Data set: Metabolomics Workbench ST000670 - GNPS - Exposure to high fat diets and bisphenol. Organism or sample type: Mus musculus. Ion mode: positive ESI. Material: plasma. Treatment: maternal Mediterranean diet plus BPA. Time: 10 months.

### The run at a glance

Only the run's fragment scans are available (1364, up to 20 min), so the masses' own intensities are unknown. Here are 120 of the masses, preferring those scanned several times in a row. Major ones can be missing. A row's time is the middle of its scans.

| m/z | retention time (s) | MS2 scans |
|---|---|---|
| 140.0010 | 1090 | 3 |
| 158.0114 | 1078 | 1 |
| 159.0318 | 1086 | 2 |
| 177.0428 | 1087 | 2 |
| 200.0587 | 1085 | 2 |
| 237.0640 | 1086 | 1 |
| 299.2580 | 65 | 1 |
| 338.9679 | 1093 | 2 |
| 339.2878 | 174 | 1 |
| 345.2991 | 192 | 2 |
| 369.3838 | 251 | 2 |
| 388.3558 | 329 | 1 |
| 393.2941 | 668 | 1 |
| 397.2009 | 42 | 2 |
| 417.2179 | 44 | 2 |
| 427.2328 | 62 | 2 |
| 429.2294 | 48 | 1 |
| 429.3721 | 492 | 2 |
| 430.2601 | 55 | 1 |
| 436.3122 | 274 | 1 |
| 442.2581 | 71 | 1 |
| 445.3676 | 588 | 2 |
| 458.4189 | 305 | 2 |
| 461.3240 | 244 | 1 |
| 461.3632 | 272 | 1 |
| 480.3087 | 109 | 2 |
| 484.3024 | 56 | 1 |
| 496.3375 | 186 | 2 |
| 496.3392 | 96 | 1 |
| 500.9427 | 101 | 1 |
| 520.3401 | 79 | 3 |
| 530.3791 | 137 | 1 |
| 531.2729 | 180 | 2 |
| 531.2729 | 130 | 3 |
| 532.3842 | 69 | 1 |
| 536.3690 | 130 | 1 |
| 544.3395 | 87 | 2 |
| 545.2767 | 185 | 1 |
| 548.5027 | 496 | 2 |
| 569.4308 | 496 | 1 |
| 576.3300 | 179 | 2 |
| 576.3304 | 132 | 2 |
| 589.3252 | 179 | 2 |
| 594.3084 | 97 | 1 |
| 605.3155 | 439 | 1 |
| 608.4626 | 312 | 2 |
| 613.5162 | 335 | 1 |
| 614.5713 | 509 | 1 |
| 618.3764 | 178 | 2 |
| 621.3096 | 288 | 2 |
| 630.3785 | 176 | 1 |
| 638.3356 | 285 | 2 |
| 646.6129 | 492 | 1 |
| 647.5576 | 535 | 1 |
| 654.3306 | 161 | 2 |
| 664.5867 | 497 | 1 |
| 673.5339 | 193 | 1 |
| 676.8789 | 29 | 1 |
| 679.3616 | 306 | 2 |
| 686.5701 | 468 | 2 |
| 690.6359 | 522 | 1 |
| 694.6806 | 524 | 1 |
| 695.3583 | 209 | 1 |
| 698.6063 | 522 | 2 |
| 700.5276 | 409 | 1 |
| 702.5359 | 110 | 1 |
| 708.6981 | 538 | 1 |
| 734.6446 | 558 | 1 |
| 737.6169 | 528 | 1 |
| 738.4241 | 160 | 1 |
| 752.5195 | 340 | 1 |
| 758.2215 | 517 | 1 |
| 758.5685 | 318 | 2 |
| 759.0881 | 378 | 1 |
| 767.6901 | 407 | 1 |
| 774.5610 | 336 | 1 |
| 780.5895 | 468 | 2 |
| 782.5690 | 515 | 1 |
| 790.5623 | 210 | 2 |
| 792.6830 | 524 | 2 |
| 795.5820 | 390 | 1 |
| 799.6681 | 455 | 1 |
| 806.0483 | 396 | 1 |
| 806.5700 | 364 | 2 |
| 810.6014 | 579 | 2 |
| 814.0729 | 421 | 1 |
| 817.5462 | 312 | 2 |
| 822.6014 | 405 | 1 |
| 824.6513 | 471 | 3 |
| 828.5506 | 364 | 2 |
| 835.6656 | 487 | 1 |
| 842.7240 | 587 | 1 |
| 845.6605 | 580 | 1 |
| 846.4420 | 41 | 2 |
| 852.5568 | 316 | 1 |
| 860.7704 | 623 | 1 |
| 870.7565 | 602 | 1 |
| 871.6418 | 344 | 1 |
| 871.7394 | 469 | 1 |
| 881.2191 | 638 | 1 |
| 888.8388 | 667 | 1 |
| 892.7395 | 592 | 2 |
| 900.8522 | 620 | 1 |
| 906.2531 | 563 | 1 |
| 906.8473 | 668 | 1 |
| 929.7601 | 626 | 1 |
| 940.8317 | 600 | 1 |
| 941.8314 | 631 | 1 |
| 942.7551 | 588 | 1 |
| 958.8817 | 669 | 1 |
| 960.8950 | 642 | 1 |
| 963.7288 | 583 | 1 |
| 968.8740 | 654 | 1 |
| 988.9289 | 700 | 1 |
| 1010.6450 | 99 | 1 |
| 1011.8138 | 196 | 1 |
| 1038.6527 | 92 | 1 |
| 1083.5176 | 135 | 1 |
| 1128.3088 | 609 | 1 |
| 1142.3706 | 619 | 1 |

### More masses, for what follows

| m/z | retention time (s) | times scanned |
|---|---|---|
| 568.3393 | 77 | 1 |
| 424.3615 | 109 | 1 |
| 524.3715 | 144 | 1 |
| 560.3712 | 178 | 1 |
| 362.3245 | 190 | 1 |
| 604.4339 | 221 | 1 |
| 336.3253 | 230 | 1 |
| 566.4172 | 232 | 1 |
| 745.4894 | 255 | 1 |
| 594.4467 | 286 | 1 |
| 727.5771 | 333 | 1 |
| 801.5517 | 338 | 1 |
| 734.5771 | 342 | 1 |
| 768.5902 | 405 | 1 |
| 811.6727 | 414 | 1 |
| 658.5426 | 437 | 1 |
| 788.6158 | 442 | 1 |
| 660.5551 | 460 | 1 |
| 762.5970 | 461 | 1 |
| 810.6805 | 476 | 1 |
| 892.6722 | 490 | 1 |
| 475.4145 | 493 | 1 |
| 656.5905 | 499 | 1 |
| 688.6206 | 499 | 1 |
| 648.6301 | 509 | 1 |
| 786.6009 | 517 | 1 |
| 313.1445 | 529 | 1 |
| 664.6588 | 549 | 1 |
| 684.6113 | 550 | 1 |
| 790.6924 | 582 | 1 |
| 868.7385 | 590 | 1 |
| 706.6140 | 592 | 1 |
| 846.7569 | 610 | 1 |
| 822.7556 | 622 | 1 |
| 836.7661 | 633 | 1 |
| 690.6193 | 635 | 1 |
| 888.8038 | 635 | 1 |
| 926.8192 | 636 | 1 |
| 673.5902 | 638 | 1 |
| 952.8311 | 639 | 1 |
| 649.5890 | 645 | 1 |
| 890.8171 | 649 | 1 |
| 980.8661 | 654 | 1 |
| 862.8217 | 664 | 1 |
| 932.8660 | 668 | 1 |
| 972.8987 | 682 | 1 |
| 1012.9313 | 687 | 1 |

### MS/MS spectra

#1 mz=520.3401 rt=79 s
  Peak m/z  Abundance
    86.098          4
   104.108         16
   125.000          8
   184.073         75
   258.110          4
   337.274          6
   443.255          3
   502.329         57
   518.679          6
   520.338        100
lysophosphatidylcholine; LPC 18:2; C26H50NO7P; [M+H]+.
Assigned peaks:
520.338 = C26H51NO7P+ precursor
502.329 = C26H49NO6P+ (H2O lost)
443.255 = C23H40O6P+
337.274 = C21H37O3+
258.110 = C8H21NO6P+
184.073 = C5H15NO4P+
125.000 = C2H6O4P+
104.108 = C5H14NO+
86.098 = C5H12N+

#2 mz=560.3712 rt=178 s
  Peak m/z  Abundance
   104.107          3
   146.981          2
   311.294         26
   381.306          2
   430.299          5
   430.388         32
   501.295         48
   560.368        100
Probably LPC 19:0, C27H56NO7P, as [M+Na]+. This scan alone may not settle the call. Confidence 0.72.
Assigned peaks:
560.368 = C27H56NNaO7P+ precursor
501.295 = C24H47NaO7P+ (C3H9N lost)
430.388 = C25H52NO4+
311.294 = C20H39O2+
146.981 = C2H5NaO4P+
104.107 = C5H14NO+

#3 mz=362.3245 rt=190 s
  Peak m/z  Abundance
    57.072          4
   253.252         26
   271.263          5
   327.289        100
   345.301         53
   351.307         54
Probably MG 17:0, C20H40O4, as [M+NH4]+. Confidence 0.81.
Assigned peaks:
345.301 = C20H41O4+ (NH3 lost)
327.289 = C20H39O3+ (H2O + NH3 lost)
271.263 = C17H35O2+ (C3H9NO2 lost)
253.252 = C17H33O+

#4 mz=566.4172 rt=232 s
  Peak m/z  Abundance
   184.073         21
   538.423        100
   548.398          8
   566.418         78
Probably LPC 21:0, C29H60NO7P, as [M+H]+. Confidence 0.71.
Assigned peaks:
566.418 = C29H61NO7P+ precursor
538.423 = C28H61NO6P+ (CO lost)
184.073 = C5H15NO4P+

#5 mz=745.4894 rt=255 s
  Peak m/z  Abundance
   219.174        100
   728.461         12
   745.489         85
[M+NH4]+ of C44H61N3O6; best candidate, uncertain: CC(C)(C)c1cc(Cn2c(=O)n(Cc3cc(C(C)(C)C)c(O)c(C(C)(C)C)c3)c(=O)n(Cc3cc(C(C)(C)C)c(O)c(C(C)(C)C)c3)c2=O)ccc1O. Confidence 0.67. Likely class: Benzene and substituted derivatives.
Chance of each structure for C44H61N3O6 [M+NH4]+:
CC(C)(C)c1cc(Cn2c(=O)n(Cc3cc(C(C)(C)C)c(O)c(C(C)(C)C)c3)c(=O)n(Cc3cc(C(C)(C)C)c(O)c(C(C)(C)C)c3)c2=O)ccc1O (0.67)
something else (0.33)
Assigned peaks:
745.489 = C44H65N4O6+ precursor
728.461 = C44H62N3O6+ (NH3 lost)
219.174 = C15H23O+

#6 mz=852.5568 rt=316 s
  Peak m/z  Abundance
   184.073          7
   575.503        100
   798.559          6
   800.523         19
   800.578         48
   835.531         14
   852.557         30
[M+NH4]+ of PI 34:2, C43H79O13P (rule-based lipid annotation).
Assigned peaks:
852.557 = C43H83NO13P+ precursor
835.531 = C43H80O13P+ (NH3 lost)
800.523 = C39H79NO13P+ (C4H4 lost)
575.503 = C37H67O4+

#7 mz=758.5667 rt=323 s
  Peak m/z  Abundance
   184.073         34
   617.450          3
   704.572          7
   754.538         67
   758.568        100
Lipid: PC 34:2 (C42H80NO8P, [M+H]+).
Assigned peaks:
758.568 = C42H81NO8P+ precursor
617.450 = C34H66O7P+
184.073 = C5H15NO4P+

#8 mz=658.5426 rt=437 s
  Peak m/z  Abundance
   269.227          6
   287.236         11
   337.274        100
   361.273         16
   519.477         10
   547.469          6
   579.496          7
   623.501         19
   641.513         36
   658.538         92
Fragments are those of a diacylglycerol. Mass fits DG 18:2_20:4, C41H68O5, as [M+NH4]+.
Assigned peaks:
658.538 = C41H72NO5+ precursor
641.513 = C41H69O5+ (NH3 lost)
623.501 = C41H67O4+ (H2O + NH3 lost)
579.496 = C36H67O5+ (C5H5N lost)
547.469 = C35H63O4+
519.477 = C34H63O3+
361.273 = C23H37O3+
337.274 = C21H37O3+
287.236 = C20H31O+
269.227 = C20H29+

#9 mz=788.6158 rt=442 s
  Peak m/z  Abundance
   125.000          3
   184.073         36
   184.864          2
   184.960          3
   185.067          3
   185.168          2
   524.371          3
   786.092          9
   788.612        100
PC 36:1, C44H86NO8P, [M+H]+; phosphatidylcholine by its class-specific fragments.
Assigned peaks:
788.612 = C44H87NO8P+ precursor
524.371 = C26H55NO7P+
184.073 = C5H15NO4P+
125.000 = C2H6O4P+

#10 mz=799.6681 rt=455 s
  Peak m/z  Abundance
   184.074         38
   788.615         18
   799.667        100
sphingomyelin; SM 41:2;O2; C46H91N2O6P; [M+H]+. Sum composition; the individual chains are not resolved.
Assigned peaks:
799.667 = C46H92N2O6P+ precursor
184.074 = C5H15NO4P+

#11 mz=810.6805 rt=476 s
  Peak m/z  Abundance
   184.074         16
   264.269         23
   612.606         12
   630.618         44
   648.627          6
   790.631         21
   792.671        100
Tentatively the lipid HexCer 42:2;O2 (C48H91NO8, [M+H]+). Confidence 0.55.
Assigned peaks:
792.671 = C48H90NO7+ (H2O lost)
648.627 = C42H82NO3+
630.618 = C42H80NO2+
612.606 = C42H78NO+
264.269 = C18H34N+

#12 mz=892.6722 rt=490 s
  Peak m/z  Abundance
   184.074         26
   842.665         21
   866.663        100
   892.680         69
Tentatively the lipid PC 44:5 (C52H94NO8P, [M+H]+). Confidence 0.68.
Assigned peaks:
892.680 = C52H95NO8P+ precursor
866.663 = C50H93NO8P+ (C2H2 lost)
842.665 = C48H93NO8P+ (C4H2 lost)
184.074 = C5H15NO4P+

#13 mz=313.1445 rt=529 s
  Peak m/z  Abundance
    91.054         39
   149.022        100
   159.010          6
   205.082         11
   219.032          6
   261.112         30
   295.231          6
[M+H]+ of C19H20O4; probably Benzyl butyl phthalate, CCCCOC(=O)c1ccccc1C(=O)OCc1ccccc1 or a near isomer. This scan alone may not settle the call. Confidence 0.84.
Assigned peaks:
261.112 = C15H17O4+ (C4H4 lost)
149.022 = C8H5O3+
91.054 = C7H7+

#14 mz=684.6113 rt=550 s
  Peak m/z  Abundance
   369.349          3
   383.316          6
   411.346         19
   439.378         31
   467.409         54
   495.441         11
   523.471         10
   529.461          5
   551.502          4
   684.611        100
Lipid: TG 38:0 (C41H78O6, [M+NH4]+).
Assigned peaks:
684.611 = C41H82NO6+ precursor
551.502 = C35H67O4+
523.471 = C33H63O4+
495.441 = C31H59O4+
467.409 = C29H55O4+
439.378 = C27H51O4+
411.346 = C25H47O4+
383.316 = C23H43O4+
369.349 = C27H45+

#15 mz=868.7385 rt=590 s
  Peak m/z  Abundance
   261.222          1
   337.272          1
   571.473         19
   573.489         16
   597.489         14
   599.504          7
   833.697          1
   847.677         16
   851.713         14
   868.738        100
Lipid: TG 52:6 (C55H94O6, [M+NH4]+).
Assigned peaks:
868.738 = C55H98NO6+ precursor
851.713 = C55H95O6+ (NH3 lost)
833.697 = C55H93O5+ (H2O + NH3 lost)
599.504 = C39H67O4+
597.489 = C39H65O4+
573.489 = C37H65O4+
571.473 = C37H63O4+
337.272 = C21H37O3+
261.222 = C18H29O+

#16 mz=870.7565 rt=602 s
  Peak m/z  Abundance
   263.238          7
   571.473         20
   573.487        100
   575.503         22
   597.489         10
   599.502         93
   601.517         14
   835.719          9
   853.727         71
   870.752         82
[M+NH4]+ of TG 52:5, C55H96O6 (rule-based lipid annotation).
Assigned peaks:
870.752 = C55H100NO6+ precursor
853.727 = C55H97O6+ (NH3 lost)
835.719 = C55H95O5+ (H2O + NH3 lost)
601.517 = C39H69O4+
599.502 = C39H67O4+
597.489 = C39H65O4+
575.503 = C37H67O4+
573.487 = C37H65O4+
571.473 = C37H63O4+
263.238 = C18H31O+

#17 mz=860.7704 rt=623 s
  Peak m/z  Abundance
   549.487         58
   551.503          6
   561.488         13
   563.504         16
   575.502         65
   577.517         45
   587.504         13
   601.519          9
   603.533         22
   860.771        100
triacylglycerol; TG 51:3; C54H98O6; [M+NH4]+.
Assigned peaks:
860.771 = C54H102NO6+ precursor
603.533 = C39H71O4+
601.519 = C39H69O4+
587.504 = C38H67O4+
577.517 = C37H69O4+
575.502 = C37H67O4+
563.504 = C36H67O4+
561.488 = C36H65O4+
551.503 = C35H67O4+
549.487 = C35H65O4+

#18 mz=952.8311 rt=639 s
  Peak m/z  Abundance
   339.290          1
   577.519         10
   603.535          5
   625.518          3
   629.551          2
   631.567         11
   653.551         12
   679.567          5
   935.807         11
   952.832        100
[M+NH4]+ of TG 58:6, C61H106O6 (rule-based lipid annotation). Only the total of carbons and double bonds is known.
Assigned peaks:
952.832 = C61H110NO6+ precursor
935.807 = C61H107O6+ (NH3 lost)
679.567 = C45H75O4+
653.551 = C43H73O4+
631.567 = C41H75O4+
629.551 = C41H73O4+
625.518 = C41H69O4+
603.535 = C39H71O4+
577.519 = C37H69O4+
339.290 = C21H39O3+

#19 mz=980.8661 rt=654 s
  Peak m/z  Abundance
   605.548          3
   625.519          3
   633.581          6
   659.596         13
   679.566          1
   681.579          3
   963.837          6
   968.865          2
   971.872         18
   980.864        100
[M+NH4]+ of TG 60:6, C63H110O6 (rule-based lipid annotation). Sum composition; the individual chains are not resolved.
Assigned peaks:
980.864 = C63H114NO6+ precursor
963.837 = C63H111O6+ (NH3 lost)
681.579 = C45H77O4+
679.566 = C45H75O4+
659.596 = C43H79O4+
633.581 = C41H77O4+
625.519 = C41H69O4+
605.548 = C39H73O4+

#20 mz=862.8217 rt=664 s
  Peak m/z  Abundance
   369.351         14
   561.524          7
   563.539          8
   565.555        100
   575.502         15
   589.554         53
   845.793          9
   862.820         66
C55H104O5, [M+NH4]+: TG O-52:2 or an isomer (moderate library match).
Assigned peaks:
862.820 = C55H108NO5+ precursor
565.555 = C37H73O3+

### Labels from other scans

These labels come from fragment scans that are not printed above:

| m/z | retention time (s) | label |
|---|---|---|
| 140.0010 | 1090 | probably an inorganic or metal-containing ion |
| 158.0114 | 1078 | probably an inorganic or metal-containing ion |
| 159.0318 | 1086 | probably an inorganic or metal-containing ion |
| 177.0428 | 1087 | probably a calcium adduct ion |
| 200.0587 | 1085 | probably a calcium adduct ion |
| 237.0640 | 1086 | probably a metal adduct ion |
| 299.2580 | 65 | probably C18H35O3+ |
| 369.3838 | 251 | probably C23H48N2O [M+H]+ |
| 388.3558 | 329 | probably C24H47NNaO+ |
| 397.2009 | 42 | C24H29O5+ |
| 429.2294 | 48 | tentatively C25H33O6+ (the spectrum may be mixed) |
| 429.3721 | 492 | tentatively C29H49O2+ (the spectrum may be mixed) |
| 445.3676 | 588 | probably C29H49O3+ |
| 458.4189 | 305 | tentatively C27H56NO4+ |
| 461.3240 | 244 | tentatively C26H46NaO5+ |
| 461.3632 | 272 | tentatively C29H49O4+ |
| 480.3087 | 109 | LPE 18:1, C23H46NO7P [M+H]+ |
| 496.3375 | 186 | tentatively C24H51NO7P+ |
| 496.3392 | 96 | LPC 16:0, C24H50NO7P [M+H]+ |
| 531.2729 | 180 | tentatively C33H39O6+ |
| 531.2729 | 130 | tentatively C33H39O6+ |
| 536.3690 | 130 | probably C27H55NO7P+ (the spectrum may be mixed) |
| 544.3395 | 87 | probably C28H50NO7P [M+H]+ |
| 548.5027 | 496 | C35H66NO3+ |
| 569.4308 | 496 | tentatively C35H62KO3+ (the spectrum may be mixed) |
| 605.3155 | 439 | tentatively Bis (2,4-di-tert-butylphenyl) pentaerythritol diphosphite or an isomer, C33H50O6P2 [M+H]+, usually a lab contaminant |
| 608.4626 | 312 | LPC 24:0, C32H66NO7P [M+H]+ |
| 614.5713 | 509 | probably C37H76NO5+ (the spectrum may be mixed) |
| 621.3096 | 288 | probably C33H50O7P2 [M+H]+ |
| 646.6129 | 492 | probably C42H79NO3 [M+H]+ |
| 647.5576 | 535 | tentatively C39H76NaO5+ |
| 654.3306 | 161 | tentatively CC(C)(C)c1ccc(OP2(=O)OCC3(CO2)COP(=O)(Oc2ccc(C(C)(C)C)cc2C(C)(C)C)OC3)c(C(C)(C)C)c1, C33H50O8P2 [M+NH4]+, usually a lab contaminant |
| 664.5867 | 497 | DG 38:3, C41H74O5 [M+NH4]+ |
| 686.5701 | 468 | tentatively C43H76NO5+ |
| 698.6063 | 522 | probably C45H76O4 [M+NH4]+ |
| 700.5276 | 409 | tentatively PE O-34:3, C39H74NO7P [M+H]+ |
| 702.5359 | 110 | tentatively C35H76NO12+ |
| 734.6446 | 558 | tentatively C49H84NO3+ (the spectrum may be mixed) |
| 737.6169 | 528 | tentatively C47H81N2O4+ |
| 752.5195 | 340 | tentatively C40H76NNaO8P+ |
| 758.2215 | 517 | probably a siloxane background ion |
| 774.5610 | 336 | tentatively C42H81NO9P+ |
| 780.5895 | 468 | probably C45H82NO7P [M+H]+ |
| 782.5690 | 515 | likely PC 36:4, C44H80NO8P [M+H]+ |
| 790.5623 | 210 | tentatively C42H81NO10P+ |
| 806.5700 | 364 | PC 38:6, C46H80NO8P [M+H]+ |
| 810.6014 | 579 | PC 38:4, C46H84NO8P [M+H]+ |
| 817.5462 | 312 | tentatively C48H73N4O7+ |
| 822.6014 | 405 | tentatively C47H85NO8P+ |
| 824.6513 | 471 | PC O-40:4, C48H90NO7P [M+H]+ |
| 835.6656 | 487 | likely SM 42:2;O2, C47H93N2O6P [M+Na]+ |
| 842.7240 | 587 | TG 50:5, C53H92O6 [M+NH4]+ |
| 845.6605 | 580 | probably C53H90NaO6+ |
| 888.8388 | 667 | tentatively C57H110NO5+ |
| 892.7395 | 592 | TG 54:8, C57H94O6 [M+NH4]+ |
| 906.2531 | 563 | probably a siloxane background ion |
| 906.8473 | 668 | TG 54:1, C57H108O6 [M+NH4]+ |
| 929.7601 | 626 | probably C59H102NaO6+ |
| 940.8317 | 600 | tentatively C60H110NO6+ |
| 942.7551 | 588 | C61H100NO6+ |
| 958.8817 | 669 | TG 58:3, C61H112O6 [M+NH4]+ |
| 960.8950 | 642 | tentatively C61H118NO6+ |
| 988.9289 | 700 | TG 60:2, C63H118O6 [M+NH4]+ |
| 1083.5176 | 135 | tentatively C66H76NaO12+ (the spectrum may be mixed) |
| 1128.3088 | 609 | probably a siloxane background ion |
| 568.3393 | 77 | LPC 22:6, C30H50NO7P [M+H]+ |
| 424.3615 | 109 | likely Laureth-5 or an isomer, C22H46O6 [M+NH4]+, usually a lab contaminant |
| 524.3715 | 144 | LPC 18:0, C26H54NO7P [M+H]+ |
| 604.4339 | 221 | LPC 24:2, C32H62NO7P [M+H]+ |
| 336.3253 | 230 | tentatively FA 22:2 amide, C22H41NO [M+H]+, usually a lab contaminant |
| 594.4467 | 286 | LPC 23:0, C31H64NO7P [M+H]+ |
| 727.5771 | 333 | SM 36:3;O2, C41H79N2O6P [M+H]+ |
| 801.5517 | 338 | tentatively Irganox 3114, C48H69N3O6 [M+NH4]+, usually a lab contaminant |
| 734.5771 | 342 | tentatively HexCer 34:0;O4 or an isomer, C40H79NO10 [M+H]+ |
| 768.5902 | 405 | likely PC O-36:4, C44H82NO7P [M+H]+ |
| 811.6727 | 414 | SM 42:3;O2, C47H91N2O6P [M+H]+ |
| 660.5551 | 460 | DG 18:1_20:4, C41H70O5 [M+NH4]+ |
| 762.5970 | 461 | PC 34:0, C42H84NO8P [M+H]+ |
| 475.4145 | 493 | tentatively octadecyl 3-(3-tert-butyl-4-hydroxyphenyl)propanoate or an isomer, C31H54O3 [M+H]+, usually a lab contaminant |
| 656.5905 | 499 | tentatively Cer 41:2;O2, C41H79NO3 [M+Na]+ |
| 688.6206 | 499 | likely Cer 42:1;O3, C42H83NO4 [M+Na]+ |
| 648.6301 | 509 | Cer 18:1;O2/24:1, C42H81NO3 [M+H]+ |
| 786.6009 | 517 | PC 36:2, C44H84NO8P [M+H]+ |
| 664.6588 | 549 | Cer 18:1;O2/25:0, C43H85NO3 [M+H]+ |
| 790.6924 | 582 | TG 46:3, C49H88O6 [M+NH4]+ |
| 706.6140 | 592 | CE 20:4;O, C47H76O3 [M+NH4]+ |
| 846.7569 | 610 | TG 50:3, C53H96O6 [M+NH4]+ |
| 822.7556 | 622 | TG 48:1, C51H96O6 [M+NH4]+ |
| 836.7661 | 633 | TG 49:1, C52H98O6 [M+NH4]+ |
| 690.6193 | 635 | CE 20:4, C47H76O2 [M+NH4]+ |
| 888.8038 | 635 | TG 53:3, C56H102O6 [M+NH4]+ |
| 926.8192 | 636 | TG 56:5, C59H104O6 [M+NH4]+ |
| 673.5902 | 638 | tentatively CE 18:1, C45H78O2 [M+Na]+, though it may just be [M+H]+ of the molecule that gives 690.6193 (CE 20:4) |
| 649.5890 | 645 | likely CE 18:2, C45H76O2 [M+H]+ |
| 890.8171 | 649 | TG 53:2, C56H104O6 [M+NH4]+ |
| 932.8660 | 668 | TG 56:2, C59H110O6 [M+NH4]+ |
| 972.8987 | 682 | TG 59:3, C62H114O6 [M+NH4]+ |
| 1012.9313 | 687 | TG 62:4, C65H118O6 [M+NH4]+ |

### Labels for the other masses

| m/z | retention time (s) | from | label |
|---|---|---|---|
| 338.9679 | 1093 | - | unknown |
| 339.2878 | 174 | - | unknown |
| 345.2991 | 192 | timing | probably [M+H]+ of the molecule that gives 362.3245 (likely MG 17:0) |
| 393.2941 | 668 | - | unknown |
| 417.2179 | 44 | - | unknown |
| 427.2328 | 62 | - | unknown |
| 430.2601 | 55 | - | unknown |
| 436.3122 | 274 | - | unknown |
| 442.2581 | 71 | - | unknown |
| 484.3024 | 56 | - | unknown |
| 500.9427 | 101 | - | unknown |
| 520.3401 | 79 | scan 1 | LPC 18:2, C26H50NO7P [M+H]+ |
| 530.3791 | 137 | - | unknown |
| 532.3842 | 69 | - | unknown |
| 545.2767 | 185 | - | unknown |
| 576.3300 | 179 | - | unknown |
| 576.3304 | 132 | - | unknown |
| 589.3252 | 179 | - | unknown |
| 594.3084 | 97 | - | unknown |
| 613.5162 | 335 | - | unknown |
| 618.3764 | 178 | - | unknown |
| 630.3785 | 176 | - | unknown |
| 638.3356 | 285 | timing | probably [M+NH4]+ of the molecule that gives 621.3096 (C33H50O7P2) |
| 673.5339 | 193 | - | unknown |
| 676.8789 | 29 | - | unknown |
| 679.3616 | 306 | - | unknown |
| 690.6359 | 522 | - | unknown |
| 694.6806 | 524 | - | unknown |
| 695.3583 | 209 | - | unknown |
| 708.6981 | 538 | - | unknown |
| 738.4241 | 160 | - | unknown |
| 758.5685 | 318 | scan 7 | PC 34:2, C42H80NO8P [M+H]+ |
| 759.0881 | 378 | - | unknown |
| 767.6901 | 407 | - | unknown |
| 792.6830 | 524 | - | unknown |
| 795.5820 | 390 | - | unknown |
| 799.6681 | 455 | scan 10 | SM 41:2;O2, C46H91N2O6P [M+H]+ |
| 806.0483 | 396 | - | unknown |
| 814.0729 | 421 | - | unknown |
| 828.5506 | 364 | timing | probably [M+Na]+ of the molecule that gives 806.5700 (PC 38:6) |
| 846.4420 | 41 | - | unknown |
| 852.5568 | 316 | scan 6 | PI 34:2, C43H79O13P [M+NH4]+ |
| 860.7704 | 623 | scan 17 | TG 51:3, C54H98O6 [M+NH4]+ |
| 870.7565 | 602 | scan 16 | TG 52:5, C55H96O6 [M+NH4]+ |
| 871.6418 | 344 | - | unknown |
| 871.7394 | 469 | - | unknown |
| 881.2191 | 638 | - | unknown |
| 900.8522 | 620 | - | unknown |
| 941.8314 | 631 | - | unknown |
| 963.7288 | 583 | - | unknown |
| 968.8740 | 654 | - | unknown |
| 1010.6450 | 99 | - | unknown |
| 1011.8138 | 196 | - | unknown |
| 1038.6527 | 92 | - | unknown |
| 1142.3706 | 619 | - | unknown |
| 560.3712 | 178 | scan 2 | likely LPC 19:0, C27H56NO7P [M+Na]+ |
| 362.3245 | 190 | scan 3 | likely MG 17:0, C20H40O4 [M+NH4]+ |
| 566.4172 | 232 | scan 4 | likely LPC 21:0, C29H60NO7P [M+H]+ |
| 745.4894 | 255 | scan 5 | tentatively CC(C)(C)c1cc(Cn2c(=O)n(Cc3cc(C(C)(C)C)c(O)c(C(C)(C)C)c3)c(=O)n(Cc3cc(C(C)(C)C)c(O)c(C(C)(C)C)c3)c2=O)ccc1O, C44H61N3O6 [M+NH4]+, usually a lab contaminant |
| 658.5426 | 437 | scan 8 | DG 18:2_20:4, C41H68O5 [M+NH4]+ |
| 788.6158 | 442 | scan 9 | PC 36:1, C44H86NO8P [M+H]+ |
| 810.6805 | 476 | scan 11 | tentatively HexCer 42:2;O2, C48H91NO8 [M+H]+ |
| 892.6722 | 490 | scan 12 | tentatively PC 44:5, C52H94NO8P [M+H]+ |
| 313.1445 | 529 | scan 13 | likely Benzyl butyl phthalate or an isomer, C19H20O4 [M+H]+, usually a lab contaminant |
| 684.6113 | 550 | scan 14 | TG 38:0, C41H78O6 [M+NH4]+ |
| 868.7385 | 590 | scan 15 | TG 52:6, C55H94O6 [M+NH4]+ |
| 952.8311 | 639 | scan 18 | TG 58:6, C61H106O6 [M+NH4]+ |
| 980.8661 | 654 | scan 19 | TG 60:6, C63H110O6 [M+NH4]+ |
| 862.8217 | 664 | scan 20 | tentatively TG O-52:2 or an isomer, C55H104O5 [M+NH4]+ |

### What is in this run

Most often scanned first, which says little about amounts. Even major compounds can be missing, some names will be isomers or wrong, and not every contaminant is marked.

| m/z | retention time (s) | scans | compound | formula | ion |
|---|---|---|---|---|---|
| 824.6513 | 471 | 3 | PC O-40:4 | C48H90NO7P | [M+H]+ |
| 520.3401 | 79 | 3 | LPC 18:2 | C26H50NO7P | [M+H]+ |
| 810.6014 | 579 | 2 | PC 38:4 | C46H84NO8P | [M+H]+ |
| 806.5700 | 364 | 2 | PC 38:6 | C46H80NO8P | [M+H]+ |
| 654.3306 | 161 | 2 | tentatively CC(C)(C)c1ccc(OP2(=O)OCC3(CO2)COP(=O)(Oc2ccc(C(C)(C)C)cc2C(C)(C)C)OC3)c(C(C)(C)C)c1, usually a lab contaminant | C33H50O8P2 | [M+NH4]+ |
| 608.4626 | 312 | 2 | LPC 24:0 | C32H66NO7P | [M+H]+ |
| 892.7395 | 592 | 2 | TG 54:8 | C57H94O6 | [M+NH4]+ |
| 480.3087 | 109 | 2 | LPE 18:1 | C23H46NO7P | [M+H]+ |
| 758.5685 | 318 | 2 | PC 34:2 | C42H80NO8P | [M+H]+ |
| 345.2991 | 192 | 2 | likely MG 17:0 | C20H40O4 | probably [M+H]+ |
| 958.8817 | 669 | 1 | TG 58:3 | C61H112O6 | [M+NH4]+ |
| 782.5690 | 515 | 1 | likely PC 36:4 | C44H80NO8P | [M+H]+ |
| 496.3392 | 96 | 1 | LPC 16:0 | C24H50NO7P | [M+H]+ |
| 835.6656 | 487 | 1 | likely SM 42:2;O2 | C47H93N2O6P | [M+Na]+ |
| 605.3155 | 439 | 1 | tentatively Bis (2,4-di-tert-butylphenyl) pentaerythritol diphosphite or an isomer, usually a lab contaminant | C33H50O6P2 | [M+H]+ |
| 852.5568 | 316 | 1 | PI 34:2 | C43H79O13P | [M+NH4]+ |
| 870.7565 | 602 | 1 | TG 52:5 | C55H96O6 | [M+NH4]+ |
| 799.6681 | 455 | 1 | SM 41:2;O2 | C46H91N2O6P | [M+H]+ |
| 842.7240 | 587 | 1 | TG 50:5 | C53H92O6 | [M+NH4]+ |
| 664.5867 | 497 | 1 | DG 38:3 | C41H74O5 | [M+NH4]+ |
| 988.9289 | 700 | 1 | TG 60:2 | C63H118O6 | [M+NH4]+ |
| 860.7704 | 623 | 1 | TG 51:3 | C54H98O6 | [M+NH4]+ |
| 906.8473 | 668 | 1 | TG 54:1 | C57H108O6 | [M+NH4]+ |
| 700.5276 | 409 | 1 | tentatively PE O-34:3 | C39H74NO7P | [M+H]+ |
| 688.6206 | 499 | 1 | likely Cer 42:1;O3 | C42H83NO4 | [M+Na]+ |
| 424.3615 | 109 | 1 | likely Laureth-5 or an isomer, usually a lab contaminant | C22H46O6 | [M+NH4]+ |
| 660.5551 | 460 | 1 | DG 18:1_20:4 | C41H70O5 | [M+NH4]+ |
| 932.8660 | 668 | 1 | TG 56:2 | C59H110O6 | [M+NH4]+ |
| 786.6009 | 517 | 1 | PC 36:2 | C44H84NO8P | [M+H]+ |
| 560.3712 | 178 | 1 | likely LPC 19:0 | C27H56NO7P | [M+Na]+ |
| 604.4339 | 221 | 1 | LPC 24:2 | C32H62NO7P | [M+H]+ |
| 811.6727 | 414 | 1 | SM 42:3;O2 | C47H91N2O6P | [M+H]+ |
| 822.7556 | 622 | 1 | TG 48:1 | C51H96O6 | [M+NH4]+ |
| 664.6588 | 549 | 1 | Cer 18:1;O2/25:0 | C43H85NO3 | [M+H]+ |
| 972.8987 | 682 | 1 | TG 59:3 | C62H114O6 | [M+NH4]+ |
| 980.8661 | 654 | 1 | TG 60:6 | C63H110O6 | [M+NH4]+ |
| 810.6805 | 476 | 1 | tentatively HexCer 42:2;O2 | C48H91NO8 | [M+H]+ |
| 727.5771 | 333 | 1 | SM 36:3;O2 | C41H79N2O6P | [M+H]+ |
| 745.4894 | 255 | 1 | tentatively CC(C)(C)c1cc(Cn2c(=O)n(Cc3cc(C(C)(C)C)c(O)c(C(C)(C)C)c3)c(=O)n(Cc3cc(C(C)(C)C)c(O)c(C(C)(C)C)c3)c2=O)ccc1O, usually a lab contaminant | C44H61N3O6 | [M+NH4]+ |
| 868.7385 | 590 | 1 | TG 52:6 | C55H94O6 | [M+NH4]+ |
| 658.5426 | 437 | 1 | DG 18:2_20:4 | C41H68O5 | [M+NH4]+ |
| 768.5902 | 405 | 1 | likely PC O-36:4 | C44H82NO7P | [M+H]+ |
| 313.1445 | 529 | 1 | likely Benzyl butyl phthalate or an isomer, usually a lab contaminant | C19H20O4 | [M+H]+ |
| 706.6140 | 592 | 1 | CE 20:4;O | C47H76O3 | [M+NH4]+ |
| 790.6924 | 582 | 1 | TG 46:3 | C49H88O6 | [M+NH4]+ |
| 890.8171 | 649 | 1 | TG 53:2 | C56H104O6 | [M+NH4]+ |
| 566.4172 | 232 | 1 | likely LPC 21:0 | C29H60NO7P | [M+H]+ |
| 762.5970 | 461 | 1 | PC 34:0 | C42H84NO8P | [M+H]+ |
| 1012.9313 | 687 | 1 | TG 62:4 | C65H118O6 | [M+NH4]+ |
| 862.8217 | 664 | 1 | tentatively TG O-52:2 or an isomer | C55H104O5 | [M+NH4]+ |
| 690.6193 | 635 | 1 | CE 20:4 | C47H76O2 | [M+NH4]+ |
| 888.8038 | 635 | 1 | TG 53:3 | C56H102O6 | [M+NH4]+ |
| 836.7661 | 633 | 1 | TG 49:1 | C52H98O6 | [M+NH4]+ |
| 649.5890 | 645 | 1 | likely CE 18:2 | C45H76O2 | [M+H]+ |
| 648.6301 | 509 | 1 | Cer 18:1;O2/24:1 | C42H81NO3 | [M+H]+ |
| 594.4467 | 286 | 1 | LPC 23:0 | C31H64NO7P | [M+H]+ |
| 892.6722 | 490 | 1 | tentatively PC 44:5 | C52H94NO8P | [M+H]+ |
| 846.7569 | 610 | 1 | TG 50:3 | C53H96O6 | [M+NH4]+ |
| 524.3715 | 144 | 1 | LPC 18:0 | C26H54NO7P | [M+H]+ |
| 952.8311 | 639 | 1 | TG 58:6 | C61H106O6 | [M+NH4]+ |
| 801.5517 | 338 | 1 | tentatively Irganox 3114, usually a lab contaminant | C48H69N3O6 | [M+NH4]+ |
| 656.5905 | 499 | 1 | tentatively Cer 41:2;O2 | C41H79NO3 | [M+Na]+ |
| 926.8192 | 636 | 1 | TG 56:5 | C59H104O6 | [M+NH4]+ |
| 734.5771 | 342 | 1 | tentatively HexCer 34:0;O4 or an isomer | C40H79NO10 | [M+H]+ |
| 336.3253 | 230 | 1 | tentatively FA 22:2 amide, usually a lab contaminant | C22H41NO | [M+H]+ |
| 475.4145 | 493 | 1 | tentatively octadecyl 3-(3-tert-butyl-4-hydroxyphenyl)propanoate or an isomer, usually a lab contaminant | C31H54O3 | [M+H]+ |
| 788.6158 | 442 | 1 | PC 36:1 | C44H86NO8P | [M+H]+ |
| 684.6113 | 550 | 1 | TG 38:0 | C41H78O6 | [M+NH4]+ |
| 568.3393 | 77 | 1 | LPC 22:6 | C30H50NO7P | [M+H]+ |